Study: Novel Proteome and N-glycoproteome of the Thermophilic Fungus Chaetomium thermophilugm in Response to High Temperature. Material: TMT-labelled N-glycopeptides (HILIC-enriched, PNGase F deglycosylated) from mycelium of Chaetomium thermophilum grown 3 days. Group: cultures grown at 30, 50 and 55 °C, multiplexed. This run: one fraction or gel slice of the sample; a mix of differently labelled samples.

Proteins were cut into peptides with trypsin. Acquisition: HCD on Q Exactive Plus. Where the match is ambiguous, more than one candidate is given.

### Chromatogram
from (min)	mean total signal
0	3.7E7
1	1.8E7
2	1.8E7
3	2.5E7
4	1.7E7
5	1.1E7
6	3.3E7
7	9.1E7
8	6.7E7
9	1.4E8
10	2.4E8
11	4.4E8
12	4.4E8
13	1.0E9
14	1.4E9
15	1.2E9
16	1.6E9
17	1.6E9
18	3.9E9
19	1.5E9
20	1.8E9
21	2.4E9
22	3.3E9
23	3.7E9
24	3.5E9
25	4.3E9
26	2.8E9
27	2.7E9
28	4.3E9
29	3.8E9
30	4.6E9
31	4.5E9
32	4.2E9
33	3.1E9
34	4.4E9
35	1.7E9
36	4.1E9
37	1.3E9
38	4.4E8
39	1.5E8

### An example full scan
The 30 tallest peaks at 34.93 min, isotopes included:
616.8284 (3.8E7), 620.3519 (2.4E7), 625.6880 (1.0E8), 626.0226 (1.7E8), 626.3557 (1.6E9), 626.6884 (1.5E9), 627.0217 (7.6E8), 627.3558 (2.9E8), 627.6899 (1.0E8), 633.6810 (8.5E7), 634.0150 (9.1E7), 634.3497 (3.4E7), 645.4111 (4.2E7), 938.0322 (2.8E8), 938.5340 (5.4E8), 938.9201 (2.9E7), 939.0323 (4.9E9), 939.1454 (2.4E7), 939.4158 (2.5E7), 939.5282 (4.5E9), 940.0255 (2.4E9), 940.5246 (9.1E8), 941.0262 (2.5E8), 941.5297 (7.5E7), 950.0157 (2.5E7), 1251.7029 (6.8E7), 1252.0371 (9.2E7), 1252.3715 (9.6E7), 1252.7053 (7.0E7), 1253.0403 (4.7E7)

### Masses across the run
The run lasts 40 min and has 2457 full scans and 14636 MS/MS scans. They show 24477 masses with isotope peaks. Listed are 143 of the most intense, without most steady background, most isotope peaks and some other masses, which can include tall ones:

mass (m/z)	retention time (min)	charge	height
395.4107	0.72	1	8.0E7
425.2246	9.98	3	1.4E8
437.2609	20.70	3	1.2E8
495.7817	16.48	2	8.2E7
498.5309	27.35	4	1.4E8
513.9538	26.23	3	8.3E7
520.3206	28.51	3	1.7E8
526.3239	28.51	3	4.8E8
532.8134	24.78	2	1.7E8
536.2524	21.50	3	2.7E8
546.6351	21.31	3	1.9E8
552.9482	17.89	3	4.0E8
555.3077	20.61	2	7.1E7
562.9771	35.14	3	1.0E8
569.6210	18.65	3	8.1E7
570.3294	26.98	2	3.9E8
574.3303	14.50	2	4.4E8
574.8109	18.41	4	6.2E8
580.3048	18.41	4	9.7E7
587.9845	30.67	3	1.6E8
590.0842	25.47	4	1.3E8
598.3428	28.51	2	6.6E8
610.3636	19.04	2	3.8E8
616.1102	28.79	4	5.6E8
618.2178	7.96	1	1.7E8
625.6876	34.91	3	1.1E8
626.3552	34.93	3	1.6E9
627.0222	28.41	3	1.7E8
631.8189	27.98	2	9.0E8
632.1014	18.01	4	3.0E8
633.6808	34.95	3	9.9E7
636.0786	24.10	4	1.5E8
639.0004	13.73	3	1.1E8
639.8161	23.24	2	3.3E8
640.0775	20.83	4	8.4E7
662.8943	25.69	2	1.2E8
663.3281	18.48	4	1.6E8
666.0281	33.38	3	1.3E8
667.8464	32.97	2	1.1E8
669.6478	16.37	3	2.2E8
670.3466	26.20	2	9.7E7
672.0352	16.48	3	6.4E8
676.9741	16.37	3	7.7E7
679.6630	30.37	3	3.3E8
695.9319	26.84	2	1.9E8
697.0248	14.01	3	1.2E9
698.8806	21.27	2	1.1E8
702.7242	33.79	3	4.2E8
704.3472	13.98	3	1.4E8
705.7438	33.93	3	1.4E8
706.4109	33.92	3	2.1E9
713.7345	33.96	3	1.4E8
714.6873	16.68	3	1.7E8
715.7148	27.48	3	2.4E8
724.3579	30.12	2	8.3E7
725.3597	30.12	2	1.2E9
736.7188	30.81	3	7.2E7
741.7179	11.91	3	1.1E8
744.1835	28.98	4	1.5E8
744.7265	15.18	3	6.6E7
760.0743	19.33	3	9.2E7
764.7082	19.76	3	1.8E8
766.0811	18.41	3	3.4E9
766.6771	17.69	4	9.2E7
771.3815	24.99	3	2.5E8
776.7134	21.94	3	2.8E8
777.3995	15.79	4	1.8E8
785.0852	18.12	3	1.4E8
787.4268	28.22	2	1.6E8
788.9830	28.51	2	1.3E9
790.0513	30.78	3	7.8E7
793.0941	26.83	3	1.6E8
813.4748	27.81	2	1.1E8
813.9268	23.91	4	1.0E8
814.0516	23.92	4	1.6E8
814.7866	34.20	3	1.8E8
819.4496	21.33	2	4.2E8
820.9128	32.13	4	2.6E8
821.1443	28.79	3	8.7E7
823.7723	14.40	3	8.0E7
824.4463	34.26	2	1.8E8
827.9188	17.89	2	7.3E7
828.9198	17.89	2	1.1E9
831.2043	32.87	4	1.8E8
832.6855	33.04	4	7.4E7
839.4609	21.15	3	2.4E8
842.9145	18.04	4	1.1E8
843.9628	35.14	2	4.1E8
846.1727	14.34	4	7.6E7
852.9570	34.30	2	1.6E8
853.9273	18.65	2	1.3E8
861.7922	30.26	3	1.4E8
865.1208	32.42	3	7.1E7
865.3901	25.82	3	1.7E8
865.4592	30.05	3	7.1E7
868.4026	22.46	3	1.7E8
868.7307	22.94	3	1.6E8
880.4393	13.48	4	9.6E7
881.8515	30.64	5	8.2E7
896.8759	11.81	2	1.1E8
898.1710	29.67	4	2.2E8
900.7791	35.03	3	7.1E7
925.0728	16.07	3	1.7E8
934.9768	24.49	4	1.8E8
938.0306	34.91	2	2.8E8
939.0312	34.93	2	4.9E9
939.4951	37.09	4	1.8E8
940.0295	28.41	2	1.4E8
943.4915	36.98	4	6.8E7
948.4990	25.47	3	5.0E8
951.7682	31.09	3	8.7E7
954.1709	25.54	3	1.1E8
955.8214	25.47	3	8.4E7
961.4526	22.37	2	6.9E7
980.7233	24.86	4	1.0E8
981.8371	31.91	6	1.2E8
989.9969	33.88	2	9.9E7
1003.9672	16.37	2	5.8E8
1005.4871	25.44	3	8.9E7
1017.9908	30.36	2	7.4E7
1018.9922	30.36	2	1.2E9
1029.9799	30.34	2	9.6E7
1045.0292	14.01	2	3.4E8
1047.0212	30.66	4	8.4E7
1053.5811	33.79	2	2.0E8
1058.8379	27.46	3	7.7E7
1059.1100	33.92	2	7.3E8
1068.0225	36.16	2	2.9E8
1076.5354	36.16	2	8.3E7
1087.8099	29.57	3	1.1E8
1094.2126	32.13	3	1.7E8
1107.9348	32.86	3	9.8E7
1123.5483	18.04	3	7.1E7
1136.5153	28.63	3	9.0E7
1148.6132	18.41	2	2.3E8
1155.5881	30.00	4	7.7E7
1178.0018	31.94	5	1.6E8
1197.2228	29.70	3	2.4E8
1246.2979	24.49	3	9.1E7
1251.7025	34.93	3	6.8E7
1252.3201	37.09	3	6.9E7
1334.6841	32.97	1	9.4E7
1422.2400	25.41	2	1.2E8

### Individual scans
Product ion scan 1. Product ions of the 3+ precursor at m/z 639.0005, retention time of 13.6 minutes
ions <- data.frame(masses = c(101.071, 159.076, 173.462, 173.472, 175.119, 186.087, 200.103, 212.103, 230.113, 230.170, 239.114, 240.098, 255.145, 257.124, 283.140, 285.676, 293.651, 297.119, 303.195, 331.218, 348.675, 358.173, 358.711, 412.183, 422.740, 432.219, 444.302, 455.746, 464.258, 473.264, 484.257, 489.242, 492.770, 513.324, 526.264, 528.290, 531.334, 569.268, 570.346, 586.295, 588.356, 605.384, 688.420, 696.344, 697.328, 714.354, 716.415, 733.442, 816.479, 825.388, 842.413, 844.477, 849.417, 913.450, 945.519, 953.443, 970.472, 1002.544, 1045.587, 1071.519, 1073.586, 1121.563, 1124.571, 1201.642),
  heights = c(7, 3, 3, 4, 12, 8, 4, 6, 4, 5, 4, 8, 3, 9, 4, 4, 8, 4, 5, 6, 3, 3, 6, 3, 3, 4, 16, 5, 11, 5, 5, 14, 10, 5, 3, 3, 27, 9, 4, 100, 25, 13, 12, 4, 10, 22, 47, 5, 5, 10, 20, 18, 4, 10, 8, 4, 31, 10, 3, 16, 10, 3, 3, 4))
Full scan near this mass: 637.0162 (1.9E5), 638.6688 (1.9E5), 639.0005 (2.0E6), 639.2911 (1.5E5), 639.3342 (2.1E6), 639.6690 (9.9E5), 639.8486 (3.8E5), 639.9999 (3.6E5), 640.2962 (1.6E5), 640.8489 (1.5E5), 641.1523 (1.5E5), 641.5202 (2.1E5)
Fragment ions: 586.295 (y6), 716.415 (b5), 970.472 (y10), 531.334 (b3), 588.356 (b4), 714.354 (y7), 842.413 (y8), 844.477 (b6), 444.302 (b2), 1071.519 (y11), 489.242 (y5), 175.119 (y1), 688.420 (a5), 913.450 (y9), 825.388 (y8-17), 1073.586 (b9), 1002.544 (b8), 697.328 (y7-17), 257.124 (internal QQ), 569.268 (y6-17), 945.519 (b7), 186.087 (internal GQ), 293.651 (y6(2+)), 101.071 (Imm-Q), 212.103 (internal PGG), 331.218 (b1), 513.324 (b3-18), 816.479 (a6), 230.170 (tag ion), 696.344 (y7-18), 953.443 (y10-17), 200.103 (internal AQ), 1201.642 (b10), 230.113 (internal QT), 570.346 (b4-18), 283.140 (internal QPG), 432.219 (y4), 159.076 (internal TG), 348.675 (y7-18(2+)), 358.173 (y3-17), 412.183 (internal PGGAE), 1045.587 (a9)
Proposed peptides:
- [+229.1629]-TLSGQQTGAQQPGGAER, 99%

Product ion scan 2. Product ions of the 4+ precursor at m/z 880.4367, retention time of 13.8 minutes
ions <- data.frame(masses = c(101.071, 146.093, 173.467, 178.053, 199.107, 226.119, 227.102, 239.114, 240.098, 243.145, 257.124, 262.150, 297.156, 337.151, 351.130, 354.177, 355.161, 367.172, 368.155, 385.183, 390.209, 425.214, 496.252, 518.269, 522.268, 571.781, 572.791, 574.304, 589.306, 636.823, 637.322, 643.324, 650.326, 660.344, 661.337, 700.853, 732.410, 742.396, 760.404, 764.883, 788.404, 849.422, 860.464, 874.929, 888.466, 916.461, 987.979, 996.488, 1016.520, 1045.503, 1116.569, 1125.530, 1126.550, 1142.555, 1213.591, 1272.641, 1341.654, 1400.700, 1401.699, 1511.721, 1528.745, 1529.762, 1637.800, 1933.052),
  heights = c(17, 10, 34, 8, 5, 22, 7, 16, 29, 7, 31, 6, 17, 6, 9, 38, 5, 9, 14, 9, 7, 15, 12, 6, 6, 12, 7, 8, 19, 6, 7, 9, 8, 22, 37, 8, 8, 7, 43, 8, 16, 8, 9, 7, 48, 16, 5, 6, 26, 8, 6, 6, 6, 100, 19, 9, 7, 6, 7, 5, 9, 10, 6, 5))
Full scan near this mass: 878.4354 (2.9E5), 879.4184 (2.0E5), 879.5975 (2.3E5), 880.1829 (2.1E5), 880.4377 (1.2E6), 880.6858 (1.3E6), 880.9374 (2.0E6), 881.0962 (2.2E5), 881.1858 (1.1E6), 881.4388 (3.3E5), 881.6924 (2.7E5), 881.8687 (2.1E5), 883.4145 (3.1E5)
Fragment ions: 1142.555 (y10), 888.466 (b6), 760.404 (b5), 354.177 (internal QQP), 661.337 (b4), 257.124 (internal QQ), 1016.520 (b7), 660.344 (y6), 226.119 (internal QP), 589.306 (y5), 1213.591 (y11), 101.071 (Imm-Q), 297.156 (internal QPA), 788.404 (y7), 916.461 (y8), 425.214 (internal QQPA), 496.252 (internal PAQQA), 571.781 (y10(2+)), 1529.762 (b11+i), 643.324 (b4-18), 860.464 (a6), 1272.641 (b9), 1528.745 (b11), 385.183 (internal QQQ), 650.326 (internal PQQPAQ), 732.410 (a5), 1045.503 (y9), 574.304 (b3), 742.396 (b5-18), 390.209 (y3), 1341.654 (y12), 874.929 (y16-17(2+)), 1401.699 (b10+i), 227.102 (internal PE), 1637.800 (y15), 1400.700 (b10), 1125.530 (y10-17), 262.150 (y2), 518.269 (y4), 522.268 (internal PQQPA), 337.151 (internal PEQ-18), 355.161 (internal PEQ), 199.107 (internal PE-28), 1511.721 (b11-17)
Proposed peptides:
- [+229.1629]-EQSSVQQQQQQPQQPAQQAPEQQAAQQSR, 99%

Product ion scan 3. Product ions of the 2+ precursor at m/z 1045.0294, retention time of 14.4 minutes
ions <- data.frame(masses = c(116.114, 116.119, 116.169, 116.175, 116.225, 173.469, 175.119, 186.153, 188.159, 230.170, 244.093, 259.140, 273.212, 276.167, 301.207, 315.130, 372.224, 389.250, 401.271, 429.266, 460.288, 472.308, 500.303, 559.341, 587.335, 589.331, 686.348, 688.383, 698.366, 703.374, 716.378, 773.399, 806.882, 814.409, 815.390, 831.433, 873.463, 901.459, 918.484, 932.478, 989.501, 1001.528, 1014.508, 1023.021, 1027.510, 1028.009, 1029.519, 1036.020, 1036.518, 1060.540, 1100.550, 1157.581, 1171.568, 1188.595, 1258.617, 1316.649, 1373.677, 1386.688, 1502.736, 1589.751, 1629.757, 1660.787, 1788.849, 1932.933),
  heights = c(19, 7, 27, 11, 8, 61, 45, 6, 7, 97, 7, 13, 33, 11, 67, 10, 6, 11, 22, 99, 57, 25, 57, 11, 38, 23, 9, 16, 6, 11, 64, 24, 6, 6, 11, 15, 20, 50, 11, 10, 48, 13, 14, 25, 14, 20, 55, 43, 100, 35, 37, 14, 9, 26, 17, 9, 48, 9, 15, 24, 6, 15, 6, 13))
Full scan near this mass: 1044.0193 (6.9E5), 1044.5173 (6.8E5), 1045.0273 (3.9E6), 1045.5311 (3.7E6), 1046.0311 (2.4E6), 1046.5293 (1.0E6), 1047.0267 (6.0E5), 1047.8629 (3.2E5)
Fragment ions: 1036.518 (p-17(2+)), 429.266 (b2), 230.170 (tag ion), 301.207 (b1), 716.378 (b5), 500.303 (b3), 460.288 (y4), 1029.519 (b8), 901.459 (b7), 1373.677 (y13), 989.501 (y9), 175.119 (y1), 1036.020 (p-18(2+)), 587.335 (b4), 1100.550 (b9), 1060.540 (y10), 273.212 (a1), 1188.595 (y11), 472.308 (a3), 1589.751 (y15), 773.399 (b6), 589.331 (y5), 401.271 (a2), 873.463 (a7), 1258.617 (b11), 688.383 (a5), 831.433 (y7), 1660.787 (y16), 1157.581 (b10), 1001.528 (a8), 259.140 (y2-17), 389.250 (y3), 559.341 (a4), 276.167 (y2), 703.374 (y6), 932.478 (y8), 315.130 (internal EGQ), 1386.688 (b12), 1171.568 (y11-17), 1316.649 (y12), 686.348 (y6-17), 244.093 (internal NE), 814.409 (y7-17), 1788.849 (y17), 372.224 (y3-17), 698.366 (b5-18), 1629.757 (b14)
Proposed peptides:
- [+229.1629]-AQASEGQQAGTQNEALTR, 99%

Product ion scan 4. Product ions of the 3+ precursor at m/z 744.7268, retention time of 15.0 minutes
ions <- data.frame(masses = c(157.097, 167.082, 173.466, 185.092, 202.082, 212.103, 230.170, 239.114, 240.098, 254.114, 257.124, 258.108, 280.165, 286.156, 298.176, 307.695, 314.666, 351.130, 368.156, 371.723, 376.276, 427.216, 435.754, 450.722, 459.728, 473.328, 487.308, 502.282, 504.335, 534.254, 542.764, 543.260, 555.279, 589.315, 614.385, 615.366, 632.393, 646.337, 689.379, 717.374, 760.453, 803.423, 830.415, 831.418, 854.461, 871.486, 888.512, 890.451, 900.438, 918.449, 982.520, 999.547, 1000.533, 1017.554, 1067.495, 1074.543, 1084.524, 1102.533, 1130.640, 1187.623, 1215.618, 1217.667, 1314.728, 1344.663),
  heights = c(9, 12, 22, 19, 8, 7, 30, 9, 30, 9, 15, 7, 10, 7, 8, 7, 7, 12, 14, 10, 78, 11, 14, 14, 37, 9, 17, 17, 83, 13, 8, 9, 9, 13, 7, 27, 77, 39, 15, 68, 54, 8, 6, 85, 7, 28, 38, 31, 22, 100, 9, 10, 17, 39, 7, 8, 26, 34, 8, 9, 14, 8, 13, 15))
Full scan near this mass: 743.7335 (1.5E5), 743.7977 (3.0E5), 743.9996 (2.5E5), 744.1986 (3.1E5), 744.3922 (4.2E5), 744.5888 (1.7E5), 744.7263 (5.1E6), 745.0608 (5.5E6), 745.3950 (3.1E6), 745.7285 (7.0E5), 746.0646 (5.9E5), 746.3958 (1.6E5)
Fragment ions: 918.449 (b8), 831.418 (b7), 504.335 (y2), 376.276 (y1), 632.393 (y3), 717.374 (b6), 760.453 (y4), 646.337 (b5), 1017.554 (y6), 888.512 (y5), 1102.533 (b10), 890.451 (a8), 240.098 (internal EQ-18), 230.170 (tag ion), 871.486 (y5-17), 615.366 (y3-17), 1084.524 (b10-18), 900.438 (b8-18), 185.092 (internal SP), 487.308 (y2-17), 502.282 (b3), 1000.533 (y6-17), 1344.663 (b12), 257.124 (internal QQ), 689.379 (a6), 1215.618 (b11), 589.315 (b4), 1314.728 (y9), 167.082 (internal SP-18), 280.165 (internal PSI-18), 999.547 (y6-18), 555.279 (internal PSIEQ), 1187.623 (a11), 157.097 (internal SP-28), 1074.543 (a10), 803.423 (a7), 1217.667 (y8), 298.176 (internal PSI), 202.082 (internal NS), 1130.640 (y7), 258.108 (internal EQ), 614.385 (y3-18)
Proposed peptides:
- [+229.1629]-GTNSGANSPSIEQQQQK[+229.1629], 99%

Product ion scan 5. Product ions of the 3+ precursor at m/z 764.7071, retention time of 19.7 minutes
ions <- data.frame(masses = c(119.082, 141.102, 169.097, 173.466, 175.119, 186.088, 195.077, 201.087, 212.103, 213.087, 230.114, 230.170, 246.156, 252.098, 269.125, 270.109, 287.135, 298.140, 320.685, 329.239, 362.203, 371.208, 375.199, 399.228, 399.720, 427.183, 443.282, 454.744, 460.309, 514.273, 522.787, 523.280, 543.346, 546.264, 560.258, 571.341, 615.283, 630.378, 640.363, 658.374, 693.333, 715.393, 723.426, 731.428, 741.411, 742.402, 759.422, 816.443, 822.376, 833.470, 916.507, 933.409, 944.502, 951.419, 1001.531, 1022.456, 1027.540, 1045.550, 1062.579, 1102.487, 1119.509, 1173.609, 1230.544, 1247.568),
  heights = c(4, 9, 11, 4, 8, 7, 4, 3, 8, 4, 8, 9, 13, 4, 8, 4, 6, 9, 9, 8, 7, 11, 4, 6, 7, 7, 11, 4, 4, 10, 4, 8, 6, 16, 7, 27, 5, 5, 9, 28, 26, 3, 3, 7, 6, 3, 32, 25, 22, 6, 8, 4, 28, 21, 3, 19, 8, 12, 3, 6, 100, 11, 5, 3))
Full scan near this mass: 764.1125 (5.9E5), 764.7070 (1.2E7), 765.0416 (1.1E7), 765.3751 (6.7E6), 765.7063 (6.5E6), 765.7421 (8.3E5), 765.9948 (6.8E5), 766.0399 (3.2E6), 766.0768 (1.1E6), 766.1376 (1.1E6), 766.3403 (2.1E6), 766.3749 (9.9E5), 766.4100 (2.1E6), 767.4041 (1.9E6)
Fragment ions: 1119.509 (y10), 759.422 (b5), 658.374 (b4), 944.502 (b7), 571.341 (b3), 693.333 (y6), 816.443 (b6), 822.376 (y7), 951.419 (y8), 1022.456 (y9), 546.264 (y5), 246.156 (y2), 1045.550 (b8), 443.282 (b2), 1173.609 (b9), 169.097 (internal PA), 141.102 (internal PA-28), 230.170 (tag ion), 298.140 (internal PAE), 640.363 (b4-18), 329.239 (b1), 175.119 (y1), 916.507 (a7), 230.114 (internal QT), 212.103 (internal QT-18), 1027.540 (b8-18), 269.125 (internal TGQ-18), 560.258 (y10(2+)), 427.183 (internal PAEE), 731.428 (a5), 186.088 (internal GQ), 1102.487 (y10-17), 543.346 (a3), 741.411 (b5-18), 287.135 (internal TGQ), 1230.544 (y11-17), 630.378 (a4), 615.283 (y11-18(2+)), 375.199 (y3), 933.409 (y8-18), 742.402 (b5-17), 1247.568 (y11), 201.087 (internal AE)
Proposed peptides:
- [+229.1629]-VNQSTGQTQPAEEFGNEAR, 99%

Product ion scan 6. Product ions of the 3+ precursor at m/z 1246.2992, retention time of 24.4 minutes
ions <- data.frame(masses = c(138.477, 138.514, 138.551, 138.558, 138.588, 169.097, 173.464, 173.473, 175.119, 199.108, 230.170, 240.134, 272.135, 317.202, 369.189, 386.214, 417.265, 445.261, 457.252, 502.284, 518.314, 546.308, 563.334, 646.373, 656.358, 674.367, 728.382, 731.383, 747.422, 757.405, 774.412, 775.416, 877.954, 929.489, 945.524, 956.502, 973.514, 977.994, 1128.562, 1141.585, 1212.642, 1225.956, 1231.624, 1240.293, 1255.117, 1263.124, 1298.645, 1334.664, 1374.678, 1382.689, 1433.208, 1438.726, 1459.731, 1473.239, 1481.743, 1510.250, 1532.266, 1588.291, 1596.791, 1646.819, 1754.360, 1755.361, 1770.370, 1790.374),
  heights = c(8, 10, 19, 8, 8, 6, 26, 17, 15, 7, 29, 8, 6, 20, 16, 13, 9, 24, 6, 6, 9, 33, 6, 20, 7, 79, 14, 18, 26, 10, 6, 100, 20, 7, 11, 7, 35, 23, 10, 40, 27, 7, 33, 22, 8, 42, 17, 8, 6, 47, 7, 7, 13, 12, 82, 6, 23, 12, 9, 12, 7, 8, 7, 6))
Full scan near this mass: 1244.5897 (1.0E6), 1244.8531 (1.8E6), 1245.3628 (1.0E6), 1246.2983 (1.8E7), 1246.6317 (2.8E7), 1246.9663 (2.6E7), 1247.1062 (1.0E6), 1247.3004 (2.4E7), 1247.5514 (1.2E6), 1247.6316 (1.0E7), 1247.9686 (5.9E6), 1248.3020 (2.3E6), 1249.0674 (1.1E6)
Fragment ions: 775.416 (b5), 1481.743 (y30(2+)), 674.367 (b4), 1382.689 (b26(2+)), 1263.124 (y25(2+)), 973.514 (b7), 546.308 (b3), 230.170 (tag ion), 1212.642 (b10), 747.422 (a5), 445.261 (b2), 1532.266 (y31(2+)), 977.994 (y19(2+)), 1240.293 (p-18(3+)), 877.954 (y17(2+)), 317.202 (b1), 646.373 (a4), 1298.645 (b24(2+)), 369.189 (y3-17), 175.119 (y1), 728.382 (y14(2+)), 386.214 (y3), 1646.819 (y33(2+)), 1473.239 (y30-17(2+)), 945.524 (a7), 1128.562 (y22(2+)), 757.405 (b5-18), 518.314 (a3), 417.265 (a2), 240.134 (internal PAA), 199.108 (internal TP), 656.358 (b4-18), 1438.726 (y14-17), 1433.208 (y29(2+)), 169.097 (internal PA), 457.252 (y4), 272.135 (y2-17)
Proposed peptides:
- [+229.1629]-SQTQTPTPAAPTATAEAEVAETGRPASAVMQAPNR, 99%

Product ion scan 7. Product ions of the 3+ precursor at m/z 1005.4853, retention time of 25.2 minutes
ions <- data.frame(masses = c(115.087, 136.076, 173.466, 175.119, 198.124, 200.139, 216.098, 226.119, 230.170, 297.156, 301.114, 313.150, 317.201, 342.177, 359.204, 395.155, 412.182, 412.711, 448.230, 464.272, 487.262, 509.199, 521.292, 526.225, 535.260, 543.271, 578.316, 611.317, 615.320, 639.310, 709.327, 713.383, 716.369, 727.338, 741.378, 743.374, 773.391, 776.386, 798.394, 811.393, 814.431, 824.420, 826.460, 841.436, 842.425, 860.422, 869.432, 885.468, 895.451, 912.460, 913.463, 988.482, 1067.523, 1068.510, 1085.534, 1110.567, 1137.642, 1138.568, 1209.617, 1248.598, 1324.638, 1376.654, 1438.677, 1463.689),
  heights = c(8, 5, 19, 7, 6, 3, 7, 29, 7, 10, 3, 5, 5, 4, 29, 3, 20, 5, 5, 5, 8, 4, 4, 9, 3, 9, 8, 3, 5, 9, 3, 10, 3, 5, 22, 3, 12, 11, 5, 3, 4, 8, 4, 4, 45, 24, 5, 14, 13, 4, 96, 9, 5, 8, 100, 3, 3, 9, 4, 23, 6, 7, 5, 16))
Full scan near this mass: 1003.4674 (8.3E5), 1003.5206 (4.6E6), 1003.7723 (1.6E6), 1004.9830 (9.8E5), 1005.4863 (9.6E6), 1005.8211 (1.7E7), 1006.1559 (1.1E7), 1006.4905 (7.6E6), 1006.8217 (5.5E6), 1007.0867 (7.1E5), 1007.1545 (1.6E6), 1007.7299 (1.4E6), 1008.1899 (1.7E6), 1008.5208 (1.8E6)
Fragment ions: 1085.534 (y10), 913.463 (b7), 842.425 (b6), 226.119 (internal PQ), 359.204 (y3), 860.422 (y8), 1248.598 (y11), 741.378 (b5), 412.182 (internal PQAD), 1463.689 (y13), 885.468 (a7), 895.451 (b7-18), 773.391 (y7), 713.383 (a5), 297.156 (internal APQ), 639.310 (internal PQADNL), 1138.568 (b9), 526.225 (internal PQADN), 988.482 (y9), 543.271 (y10(2+)), 1068.510 (y10-17), 824.420 (b6-18), 487.262 (y4), 578.316 (b4), 216.098 (internal SQ), 175.119 (y1), 1376.654 (y12), 230.170 (tag ion), 1324.638 (b11), 198.124 (internal PQ-28), 136.076 (Imm-Y), 464.272 (b2), 313.150 (internal PQS), 1438.677 (b12), 317.201 (b1), 615.320 (y5), 1067.523 (y10-18), 1209.617 (b10), 342.177 (y3-17), 814.431 (a6), 521.292 (b3), 301.114 (internal ADN), 716.369 (y6)
Proposed peptides:
- [+229.1629]-SFGGYTAPQADNLSQYPQSGTQQPSR, 99%

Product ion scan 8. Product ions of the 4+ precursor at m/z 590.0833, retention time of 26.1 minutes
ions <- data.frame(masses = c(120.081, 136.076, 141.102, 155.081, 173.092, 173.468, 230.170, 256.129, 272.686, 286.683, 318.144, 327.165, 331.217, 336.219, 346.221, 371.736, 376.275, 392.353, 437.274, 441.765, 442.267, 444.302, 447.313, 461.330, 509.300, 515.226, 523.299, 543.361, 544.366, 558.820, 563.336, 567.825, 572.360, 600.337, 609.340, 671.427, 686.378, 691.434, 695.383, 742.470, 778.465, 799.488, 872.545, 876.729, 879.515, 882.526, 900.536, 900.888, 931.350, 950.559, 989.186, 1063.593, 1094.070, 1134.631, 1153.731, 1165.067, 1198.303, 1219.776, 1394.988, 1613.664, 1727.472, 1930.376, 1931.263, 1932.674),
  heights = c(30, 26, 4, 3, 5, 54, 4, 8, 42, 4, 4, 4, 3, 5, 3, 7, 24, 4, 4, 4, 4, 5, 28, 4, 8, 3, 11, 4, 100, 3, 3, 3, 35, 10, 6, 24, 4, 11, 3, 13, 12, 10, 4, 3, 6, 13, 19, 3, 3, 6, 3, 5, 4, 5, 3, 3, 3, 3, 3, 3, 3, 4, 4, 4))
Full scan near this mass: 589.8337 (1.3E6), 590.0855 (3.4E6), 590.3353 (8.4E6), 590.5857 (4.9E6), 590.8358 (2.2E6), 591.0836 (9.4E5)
Fragment ions: 544.366 (y3), 272.686 (y3(2+)), 572.360 (b3), 120.081 (Imm-F), 447.313 (y2), 136.076 (Imm-Y), 671.427 (b4), 376.275 (y1), 900.536 (b7), 742.470 (b5), 882.526 (b7-18), 778.465 (y5), 691.434 (y4), 799.488 (b6), 879.515 (y6), 950.559 (y7), 1134.631 (b9), 444.302 (b2), 1063.593 (b8), 173.092 (internal AT), 872.545 (a7), 230.170 (tag ion), 155.081 (internal AT-18), 331.217 (b1), 346.221 (y4(2+))
Proposed peptides:
- [+229.1629]-TLQVAGTYATATATSFPAK[+229.1629], 99%

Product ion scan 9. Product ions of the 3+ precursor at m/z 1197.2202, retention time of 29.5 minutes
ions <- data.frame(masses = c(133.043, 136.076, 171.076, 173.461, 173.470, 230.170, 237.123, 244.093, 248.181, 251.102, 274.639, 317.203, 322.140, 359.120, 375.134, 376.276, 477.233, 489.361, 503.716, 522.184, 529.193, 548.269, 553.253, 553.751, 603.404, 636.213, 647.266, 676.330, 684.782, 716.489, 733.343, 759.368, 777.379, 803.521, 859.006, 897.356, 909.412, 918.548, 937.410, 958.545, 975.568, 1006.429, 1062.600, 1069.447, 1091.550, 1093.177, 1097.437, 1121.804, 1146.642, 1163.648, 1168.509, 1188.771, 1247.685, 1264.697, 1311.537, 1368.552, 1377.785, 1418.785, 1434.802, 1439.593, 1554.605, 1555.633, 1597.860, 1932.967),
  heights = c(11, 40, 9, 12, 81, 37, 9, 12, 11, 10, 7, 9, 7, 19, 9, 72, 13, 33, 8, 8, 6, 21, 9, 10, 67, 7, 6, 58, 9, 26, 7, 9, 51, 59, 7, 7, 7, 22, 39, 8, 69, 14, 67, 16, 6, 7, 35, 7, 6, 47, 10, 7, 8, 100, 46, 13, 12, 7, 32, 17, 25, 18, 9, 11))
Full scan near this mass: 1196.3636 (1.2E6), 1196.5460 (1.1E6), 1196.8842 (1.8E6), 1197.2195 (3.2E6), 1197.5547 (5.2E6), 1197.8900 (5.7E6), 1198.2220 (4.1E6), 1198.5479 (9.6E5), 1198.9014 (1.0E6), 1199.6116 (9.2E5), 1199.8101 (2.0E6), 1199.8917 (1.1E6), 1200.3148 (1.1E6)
Fragment ions: 1264.697 (y10), 376.276 (y1), 975.568 (y7), 1062.600 (y8), 603.404 (y3), 803.521 (y5), 676.330 (b4), 777.379 (b5), 1163.648 (y9), 1311.537 (b9), 136.076 (Imm-Y), 937.410 (b6), 230.170 (tag ion), 1097.437 (b7), 489.361 (y2), 1434.802 (y12), 716.489 (y4), 918.548 (y6), 548.269 (b3), 359.120 (internal DGAD), 1439.593 (b11), 1069.447 (a7), 477.233 (b2), 1368.552 (b10), 1377.785 (y11), 244.093 (internal DGA), 133.043 (Imm-C(cam)), 251.102 (internal YS), 317.203 (b1), 759.368 (b5-18), 375.134 (internal C[+57.0215]VD), 1597.860 (y13), 958.545 (y7-17), 322.140 (internal TYG), 909.412 (a6)
Proposed peptides:
- [+229.1629]-SC[+57.0215]AQTC[+57.0215]C[+57.0215]VDGADYSSTYGITTSGDSLNLK[+229.1629], 99%

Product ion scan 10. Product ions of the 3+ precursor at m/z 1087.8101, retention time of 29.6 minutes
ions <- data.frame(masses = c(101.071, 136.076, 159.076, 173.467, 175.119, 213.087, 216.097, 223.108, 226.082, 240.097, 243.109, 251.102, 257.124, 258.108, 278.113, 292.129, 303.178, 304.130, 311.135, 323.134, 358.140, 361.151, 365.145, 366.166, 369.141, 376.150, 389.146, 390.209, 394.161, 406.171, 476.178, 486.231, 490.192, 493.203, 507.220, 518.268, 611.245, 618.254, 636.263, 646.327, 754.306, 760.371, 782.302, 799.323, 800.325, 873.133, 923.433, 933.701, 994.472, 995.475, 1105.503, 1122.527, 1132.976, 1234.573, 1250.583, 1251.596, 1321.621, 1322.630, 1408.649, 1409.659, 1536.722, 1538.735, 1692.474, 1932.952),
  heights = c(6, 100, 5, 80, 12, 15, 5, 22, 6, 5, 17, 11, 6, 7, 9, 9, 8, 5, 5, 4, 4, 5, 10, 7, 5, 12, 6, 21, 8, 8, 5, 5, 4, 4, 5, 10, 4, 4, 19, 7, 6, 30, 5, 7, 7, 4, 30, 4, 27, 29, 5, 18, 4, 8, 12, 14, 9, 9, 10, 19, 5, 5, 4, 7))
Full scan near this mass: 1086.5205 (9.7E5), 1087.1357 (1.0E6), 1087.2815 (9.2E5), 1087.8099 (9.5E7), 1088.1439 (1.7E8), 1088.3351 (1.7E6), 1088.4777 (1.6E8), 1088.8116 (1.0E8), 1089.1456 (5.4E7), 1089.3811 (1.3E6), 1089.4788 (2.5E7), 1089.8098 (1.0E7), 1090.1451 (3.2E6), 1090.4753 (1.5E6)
Fragment ions: 136.076 (Imm-Y), 923.433 (y7), 760.371 (y6), 995.475 (y8+i), 994.472 (y8), 223.108 (internal SY-28), 390.209 (y3), 636.263 (b5), 1122.527 (y9), 243.109 (internal NQ), 213.087 (b2-18), 1251.596 (y10+i), 376.150 (b3-18), 1250.583 (y10), 175.119 (y1), 251.102 (internal SY), 1408.649 (y12), 365.145 (internal SYN), 518.268 (y4), 1322.630 (y11+i), 1321.621 (y11), 278.113 (internal YN), 292.129 (internal QY), 406.171 (internal YNQ), 303.178 (y2), 394.161 (b3), 646.327 (y5), 366.166 (a3), 258.108 (internal GEA), 799.323 (b6), 101.071 (Imm-Q), 257.124 (internal QQ), 1536.722 (y13), 240.097 (internal GEA-18), 782.302 (b6-17), 1105.503 (y9-17), 159.076 (internal AS), 216.097 (internal QS), 490.192 (b4-18), 618.254 (b5-18), 493.203 (internal SYNQ)
Proposed peptides:
- [+42.0106]-TSYNQYGQGEAASYYQSAQQAYNQQSQR, 99%

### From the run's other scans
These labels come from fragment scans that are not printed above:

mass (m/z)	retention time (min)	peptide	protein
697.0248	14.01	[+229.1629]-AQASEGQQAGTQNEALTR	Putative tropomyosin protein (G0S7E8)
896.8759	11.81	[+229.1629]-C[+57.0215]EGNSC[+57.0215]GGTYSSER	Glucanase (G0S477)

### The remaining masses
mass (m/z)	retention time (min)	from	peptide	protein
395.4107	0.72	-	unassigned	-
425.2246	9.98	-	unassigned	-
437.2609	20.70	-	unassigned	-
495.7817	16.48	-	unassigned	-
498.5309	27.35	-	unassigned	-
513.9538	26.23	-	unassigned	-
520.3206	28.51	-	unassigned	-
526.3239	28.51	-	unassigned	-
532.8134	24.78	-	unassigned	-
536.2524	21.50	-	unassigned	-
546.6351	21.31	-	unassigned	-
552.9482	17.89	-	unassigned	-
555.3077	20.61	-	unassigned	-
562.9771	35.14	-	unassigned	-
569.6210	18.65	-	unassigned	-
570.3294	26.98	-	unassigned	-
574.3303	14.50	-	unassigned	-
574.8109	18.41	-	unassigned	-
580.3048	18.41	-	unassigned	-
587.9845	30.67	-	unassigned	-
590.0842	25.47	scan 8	[+229.1629]-TLQVAGTYATATATSFPAK[+229.1629]	Glucoamylase (G0RZA2)
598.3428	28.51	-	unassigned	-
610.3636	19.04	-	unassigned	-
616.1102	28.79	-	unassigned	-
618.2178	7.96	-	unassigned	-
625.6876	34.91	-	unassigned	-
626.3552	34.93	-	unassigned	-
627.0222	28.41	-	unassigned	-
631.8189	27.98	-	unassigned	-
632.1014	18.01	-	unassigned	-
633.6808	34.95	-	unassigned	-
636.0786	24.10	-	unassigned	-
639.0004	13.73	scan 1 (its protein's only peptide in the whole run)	[+229.1629]-TLSGQQTGAQQPGGAER	Replication protein A subunit (G0SDH1) (rests on one peptide)
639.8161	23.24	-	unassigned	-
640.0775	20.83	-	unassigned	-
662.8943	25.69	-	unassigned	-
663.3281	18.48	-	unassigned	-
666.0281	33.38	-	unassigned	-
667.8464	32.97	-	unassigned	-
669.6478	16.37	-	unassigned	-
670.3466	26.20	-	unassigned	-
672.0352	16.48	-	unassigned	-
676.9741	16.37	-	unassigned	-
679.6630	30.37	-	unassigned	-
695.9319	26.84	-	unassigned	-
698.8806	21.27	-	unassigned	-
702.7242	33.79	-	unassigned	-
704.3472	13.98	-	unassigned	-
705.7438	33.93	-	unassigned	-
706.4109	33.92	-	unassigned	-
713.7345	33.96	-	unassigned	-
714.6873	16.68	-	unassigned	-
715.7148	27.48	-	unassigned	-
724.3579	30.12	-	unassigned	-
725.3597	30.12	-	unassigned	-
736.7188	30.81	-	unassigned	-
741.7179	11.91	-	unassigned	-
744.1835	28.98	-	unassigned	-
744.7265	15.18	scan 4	[+229.1629]-GTNSGANSPSIEQQQQK[+229.1629]	Uncharacterized protein (G0SCJ9)
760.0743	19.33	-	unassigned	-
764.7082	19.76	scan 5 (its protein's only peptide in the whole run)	[+229.1629]-VNQSTGQTQPAEEFGNEAR	Probable endonuclease LCL3 (G0S1F7) (rests on one peptide)
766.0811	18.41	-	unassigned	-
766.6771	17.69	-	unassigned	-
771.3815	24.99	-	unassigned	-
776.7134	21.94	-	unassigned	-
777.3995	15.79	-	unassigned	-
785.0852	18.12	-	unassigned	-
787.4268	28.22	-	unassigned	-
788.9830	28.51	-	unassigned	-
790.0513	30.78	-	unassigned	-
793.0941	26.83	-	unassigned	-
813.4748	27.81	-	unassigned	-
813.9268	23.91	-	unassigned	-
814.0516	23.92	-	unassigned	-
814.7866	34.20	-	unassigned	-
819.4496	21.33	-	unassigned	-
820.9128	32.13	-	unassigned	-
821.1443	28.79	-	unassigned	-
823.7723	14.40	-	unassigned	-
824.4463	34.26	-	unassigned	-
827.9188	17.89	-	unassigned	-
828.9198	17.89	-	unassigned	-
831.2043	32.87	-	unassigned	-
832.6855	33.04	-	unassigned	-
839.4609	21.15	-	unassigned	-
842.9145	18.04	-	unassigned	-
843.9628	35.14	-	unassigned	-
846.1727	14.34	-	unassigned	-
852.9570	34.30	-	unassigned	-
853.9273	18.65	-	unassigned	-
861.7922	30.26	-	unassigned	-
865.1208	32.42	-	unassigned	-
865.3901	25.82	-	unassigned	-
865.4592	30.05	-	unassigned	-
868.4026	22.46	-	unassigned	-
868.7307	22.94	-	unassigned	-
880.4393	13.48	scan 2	[+229.1629]-EQSSVQQQQQQPQQPAQQAPEQQAAQQSR	Mitochondrial respiratory chain complexes assembly protein rca1-like protein (G0S820)
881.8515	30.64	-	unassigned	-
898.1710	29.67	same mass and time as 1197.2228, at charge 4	[+229.1629]-SC[+57.0215]AQTC[+57.0215]C[+57.0215]VDGADYSSTYGITTSGDSLNLK[+229.1629]	Glucanase (G0S477)
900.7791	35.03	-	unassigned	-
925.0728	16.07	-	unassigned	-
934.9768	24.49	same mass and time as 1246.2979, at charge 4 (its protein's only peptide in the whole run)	[+229.1629]-SQTQTPTPAAPTATAEAEVAETGRPASAVMQAPNR	NADH-ubiquinone oxidoreductase-like protein (G0S6J1) (rests on one peptide)
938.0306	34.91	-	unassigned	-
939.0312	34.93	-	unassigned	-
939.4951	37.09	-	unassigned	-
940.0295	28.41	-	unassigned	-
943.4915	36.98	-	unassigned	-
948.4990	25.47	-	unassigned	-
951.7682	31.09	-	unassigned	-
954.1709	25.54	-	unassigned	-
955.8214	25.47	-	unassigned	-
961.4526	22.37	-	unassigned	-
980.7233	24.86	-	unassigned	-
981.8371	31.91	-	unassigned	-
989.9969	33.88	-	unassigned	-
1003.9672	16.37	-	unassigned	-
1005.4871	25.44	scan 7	[+229.1629]-SFGGYTAPQADNLSQYPQSGTQQPSR	RNA polymerase II degradation factor 1 (G0S6P4)
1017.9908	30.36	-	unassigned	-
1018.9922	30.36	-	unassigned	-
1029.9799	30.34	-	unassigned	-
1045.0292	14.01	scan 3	[+229.1629]-AQASEGQQAGTQNEALTR	Putative tropomyosin protein (G0S7E8)
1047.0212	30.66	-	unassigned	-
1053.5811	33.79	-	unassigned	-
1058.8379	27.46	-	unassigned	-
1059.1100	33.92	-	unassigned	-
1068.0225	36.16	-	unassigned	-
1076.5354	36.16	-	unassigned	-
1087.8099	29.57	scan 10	[+42.0106]-TSYNQYGQGEAASYYQSAQQAYNQQSQR	LysM domain-containing protein (G0S5W8)
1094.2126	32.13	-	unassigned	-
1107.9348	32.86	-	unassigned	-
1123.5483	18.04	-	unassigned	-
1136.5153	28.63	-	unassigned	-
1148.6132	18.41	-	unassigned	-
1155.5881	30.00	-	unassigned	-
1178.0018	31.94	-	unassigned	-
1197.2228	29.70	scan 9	[+229.1629]-SC[+57.0215]AQTC[+57.0215]C[+57.0215]VDGADYSSTYGITTSGDSLNLK[+229.1629]	Glucanase (G0S477)
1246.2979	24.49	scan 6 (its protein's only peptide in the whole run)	[+229.1629]-SQTQTPTPAAPTATAEAEVAETGRPASAVMQAPNR	NADH-ubiquinone oxidoreductase-like protein (G0S6J1) (rests on one peptide)
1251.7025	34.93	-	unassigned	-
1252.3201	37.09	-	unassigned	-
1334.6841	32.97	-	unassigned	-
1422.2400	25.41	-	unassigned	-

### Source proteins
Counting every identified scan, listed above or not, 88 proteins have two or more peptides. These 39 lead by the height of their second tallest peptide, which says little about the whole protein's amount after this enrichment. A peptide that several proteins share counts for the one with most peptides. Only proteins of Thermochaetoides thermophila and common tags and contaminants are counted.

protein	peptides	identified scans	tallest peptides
Glucanase (CTHT_0031000, G0S477, Chaetomium thermophilum)	14	48	2.4E8 1.1E8 5.5E7
Glucoamylase (CTHT_0002240, G0RZA2, Chaetomium thermophilum)	12	23	1.3E8 2.6E7 1.1E7
Uncharacterized protein (CTHT_0021640, G0S3L0, Chaetomium thermophilum)	5	8	4.0E7 2.2E7 2.8E6
RNB domain-containing protein (CTHT_0027950, G0S7F4, Chaetomium thermophilum)	4	16	4.8E7 1.8E7 6.7E6
RNA polymerase II degradation factor 1 (CTHT_0035110, G0S6P4, Chaetomium thermophilum)	8	26	8.9E7 1.3E7 1.1E7
lytic cellulose monooxygenase (C4-dehydrogenating) (CTHT_0022130, G0S408, Chaetomium thermophilum)	5	10	1.0E8 1.3E7 3.2E6
Putative chromatin structure-remodeling complex protein (CTHT_0030980, G0S475, Chaetomium thermophilum)	2	5	1.1E7 9.5E6
Uncharacterized protein (CTHT_0001800, G0RZ59, Chaetomium thermophilum)	3	4	1.8E7 7.8E6 6.3E6
Ovalbumin (SERPINB14, P01012, Gallus gallus), a common contaminant	3	9	1.3E7 7.4E6 1.3E5
Protein-lysine N-methyltransferase EFM4 (EFM4, G0S6J0, Chaetomium thermophilum)	6	15	3.3E7 6.8E6 5.9E6
Uncharacterized protein (CTHT_0025970, G0S697, Chaetomium thermophilum)	7	12	1.4E7 6.6E6 3.0E6
RRM domain-containing protein (CTHT_0071590, G0SFP4, Chaetomium thermophilum)	2	3	1.9E7 6.5E6
Bromo domain-containing protein (CTHT_0038800, G0S8N9, Chaetomium thermophilum)	2	3	6.0E6 5.7E6
BHLH domain-containing protein (CTHT_0009950, G0S0G6, Chaetomium thermophilum)	2	3	8.6E6 5.1E6
Class E vacuolar protein-sorting machinery protein HSE1 (CTHT_0042300, G0SAH4, Chaetomium thermophilum)	4	9	5.6E7 5.0E6 3.8E4
Uncharacterized protein (CTHT_0013260, G0S1E0, Chaetomium thermophilum)	4	5	1.0E7 5.0E6 2.1E6
GYF domain-containing protein (CTHT_0064880, G0SG34, Chaetomium thermophilum)	2	3	1.3E7 5.0E6
PSP1 C-terminal domain-containing protein (CTHT_0002170, G0RZ95, Chaetomium thermophilum)	2	6	1.1E7 4.5E6
Putative ER to golgi transport protein (CTHT_0017030, G0S2F3, Chaetomium thermophilum)	2	4	6.8E6 4.3E6
Keratin, type I cytoskeletal 9 (KRT9, P35527, Homo sapiens), a common contaminant	3	5	9.4E6 4.0E6 8.3E5
DNA-binding protein hexbp-like protein (CTHT_0063610, G0SEG0, Chaetomium thermophilum)	3	4	3.0E7 4.0E6 2.7E5
Cytochrome oxidase c assembly-domain-containing protein (CTHT_0044980, G0S990, Chaetomium thermophilum)	2	4	4.8E6 3.8E6
Mediator complex subunit 15 KIX domain-containing protein (CTHT_0070460, G0SHL5, Chaetomium thermophilum)	2	4	8.5E6 3.7E6
Uncharacterized protein (CTHT_0052820, G0SDS5, Chaetomium thermophilum)	3	3	1.0E7 3.6E6 1.4E6
Aminopeptidase (CTHT_0067310, G0SGR7, Chaetomium thermophilum)	2	3	7.4E6 3.5E6
ER membrane protein SH3 (CTHT_0067020, G0SGN8, Chaetomium thermophilum)	2	8	1.1E7 3.4E6
Lon protease homolog, mitochondrial (PIM1, G0S8D7, Chaetomium thermophilum)	2	6	9.2E6 3.4E6
LisH domain-containing protein (CTHT_0047260, G0S9V0, Chaetomium thermophilum)	5	11	5.8E6 3.2E6 3.2E6
Bys1 family protein (CTHT_0027570, G0S763, Chaetomium thermophilum)	2	4	7.0E6 3.2E6
Sm domain-containing protein (CTHT_0011670, G0S0Y4, Chaetomium thermophilum)	3	10	4.6E6 3.1E6 8.6E5
RRM domain-containing protein (CTHT_0048550, G0SB16, Chaetomium thermophilum)	3	3	5.7E6 3.1E6 0
Dihydrolipoyllysine-residue acetyltransferase component of pyruvate dehydrogenase complex, mitochondrial (CTHT_0032020, G0S4X6, Chaetomium thermophilum)	2	8	4.7E7 2.6E6
Translation initiation factor 4B-like protein (CTHT_0026950, G0S6U9, Chaetomium thermophilum)	2	6	3.4E6 2.6E6
Deoxyuridine 5'-triphosphate nucleotidohydrolase (CTHT_0061030, G0SF72, Chaetomium thermophilum)	2	6	4.0E6 2.6E6
Protein kinase C-like (CTHT_0037100, G0S7P8, Chaetomium thermophilum)	2	5	6.6E6 2.6E6
SANT SWI3, ADA2, N-coR and TFIIIB'' DNA-binding domain-containing protein (CTHT_0072500, G0SFX6, Chaetomium thermophilum)	2	4	3.3E6 2.6E6
Uncharacterized protein (CTHT_0035080, G0S6P1, Chaetomium thermophilum)	2	4	2.7E6 2.5E6
ATP-dependent RNA helicase DBP2 (DBP2, G0SFM2, Chaetomium thermophilum)	2	2	3.1E6 2.5E6
Putative Ap-1-like transcription factor (CTHT_0041340, G0SA83, Chaetomium thermophilum)	2	3	2.5E6 2.4E6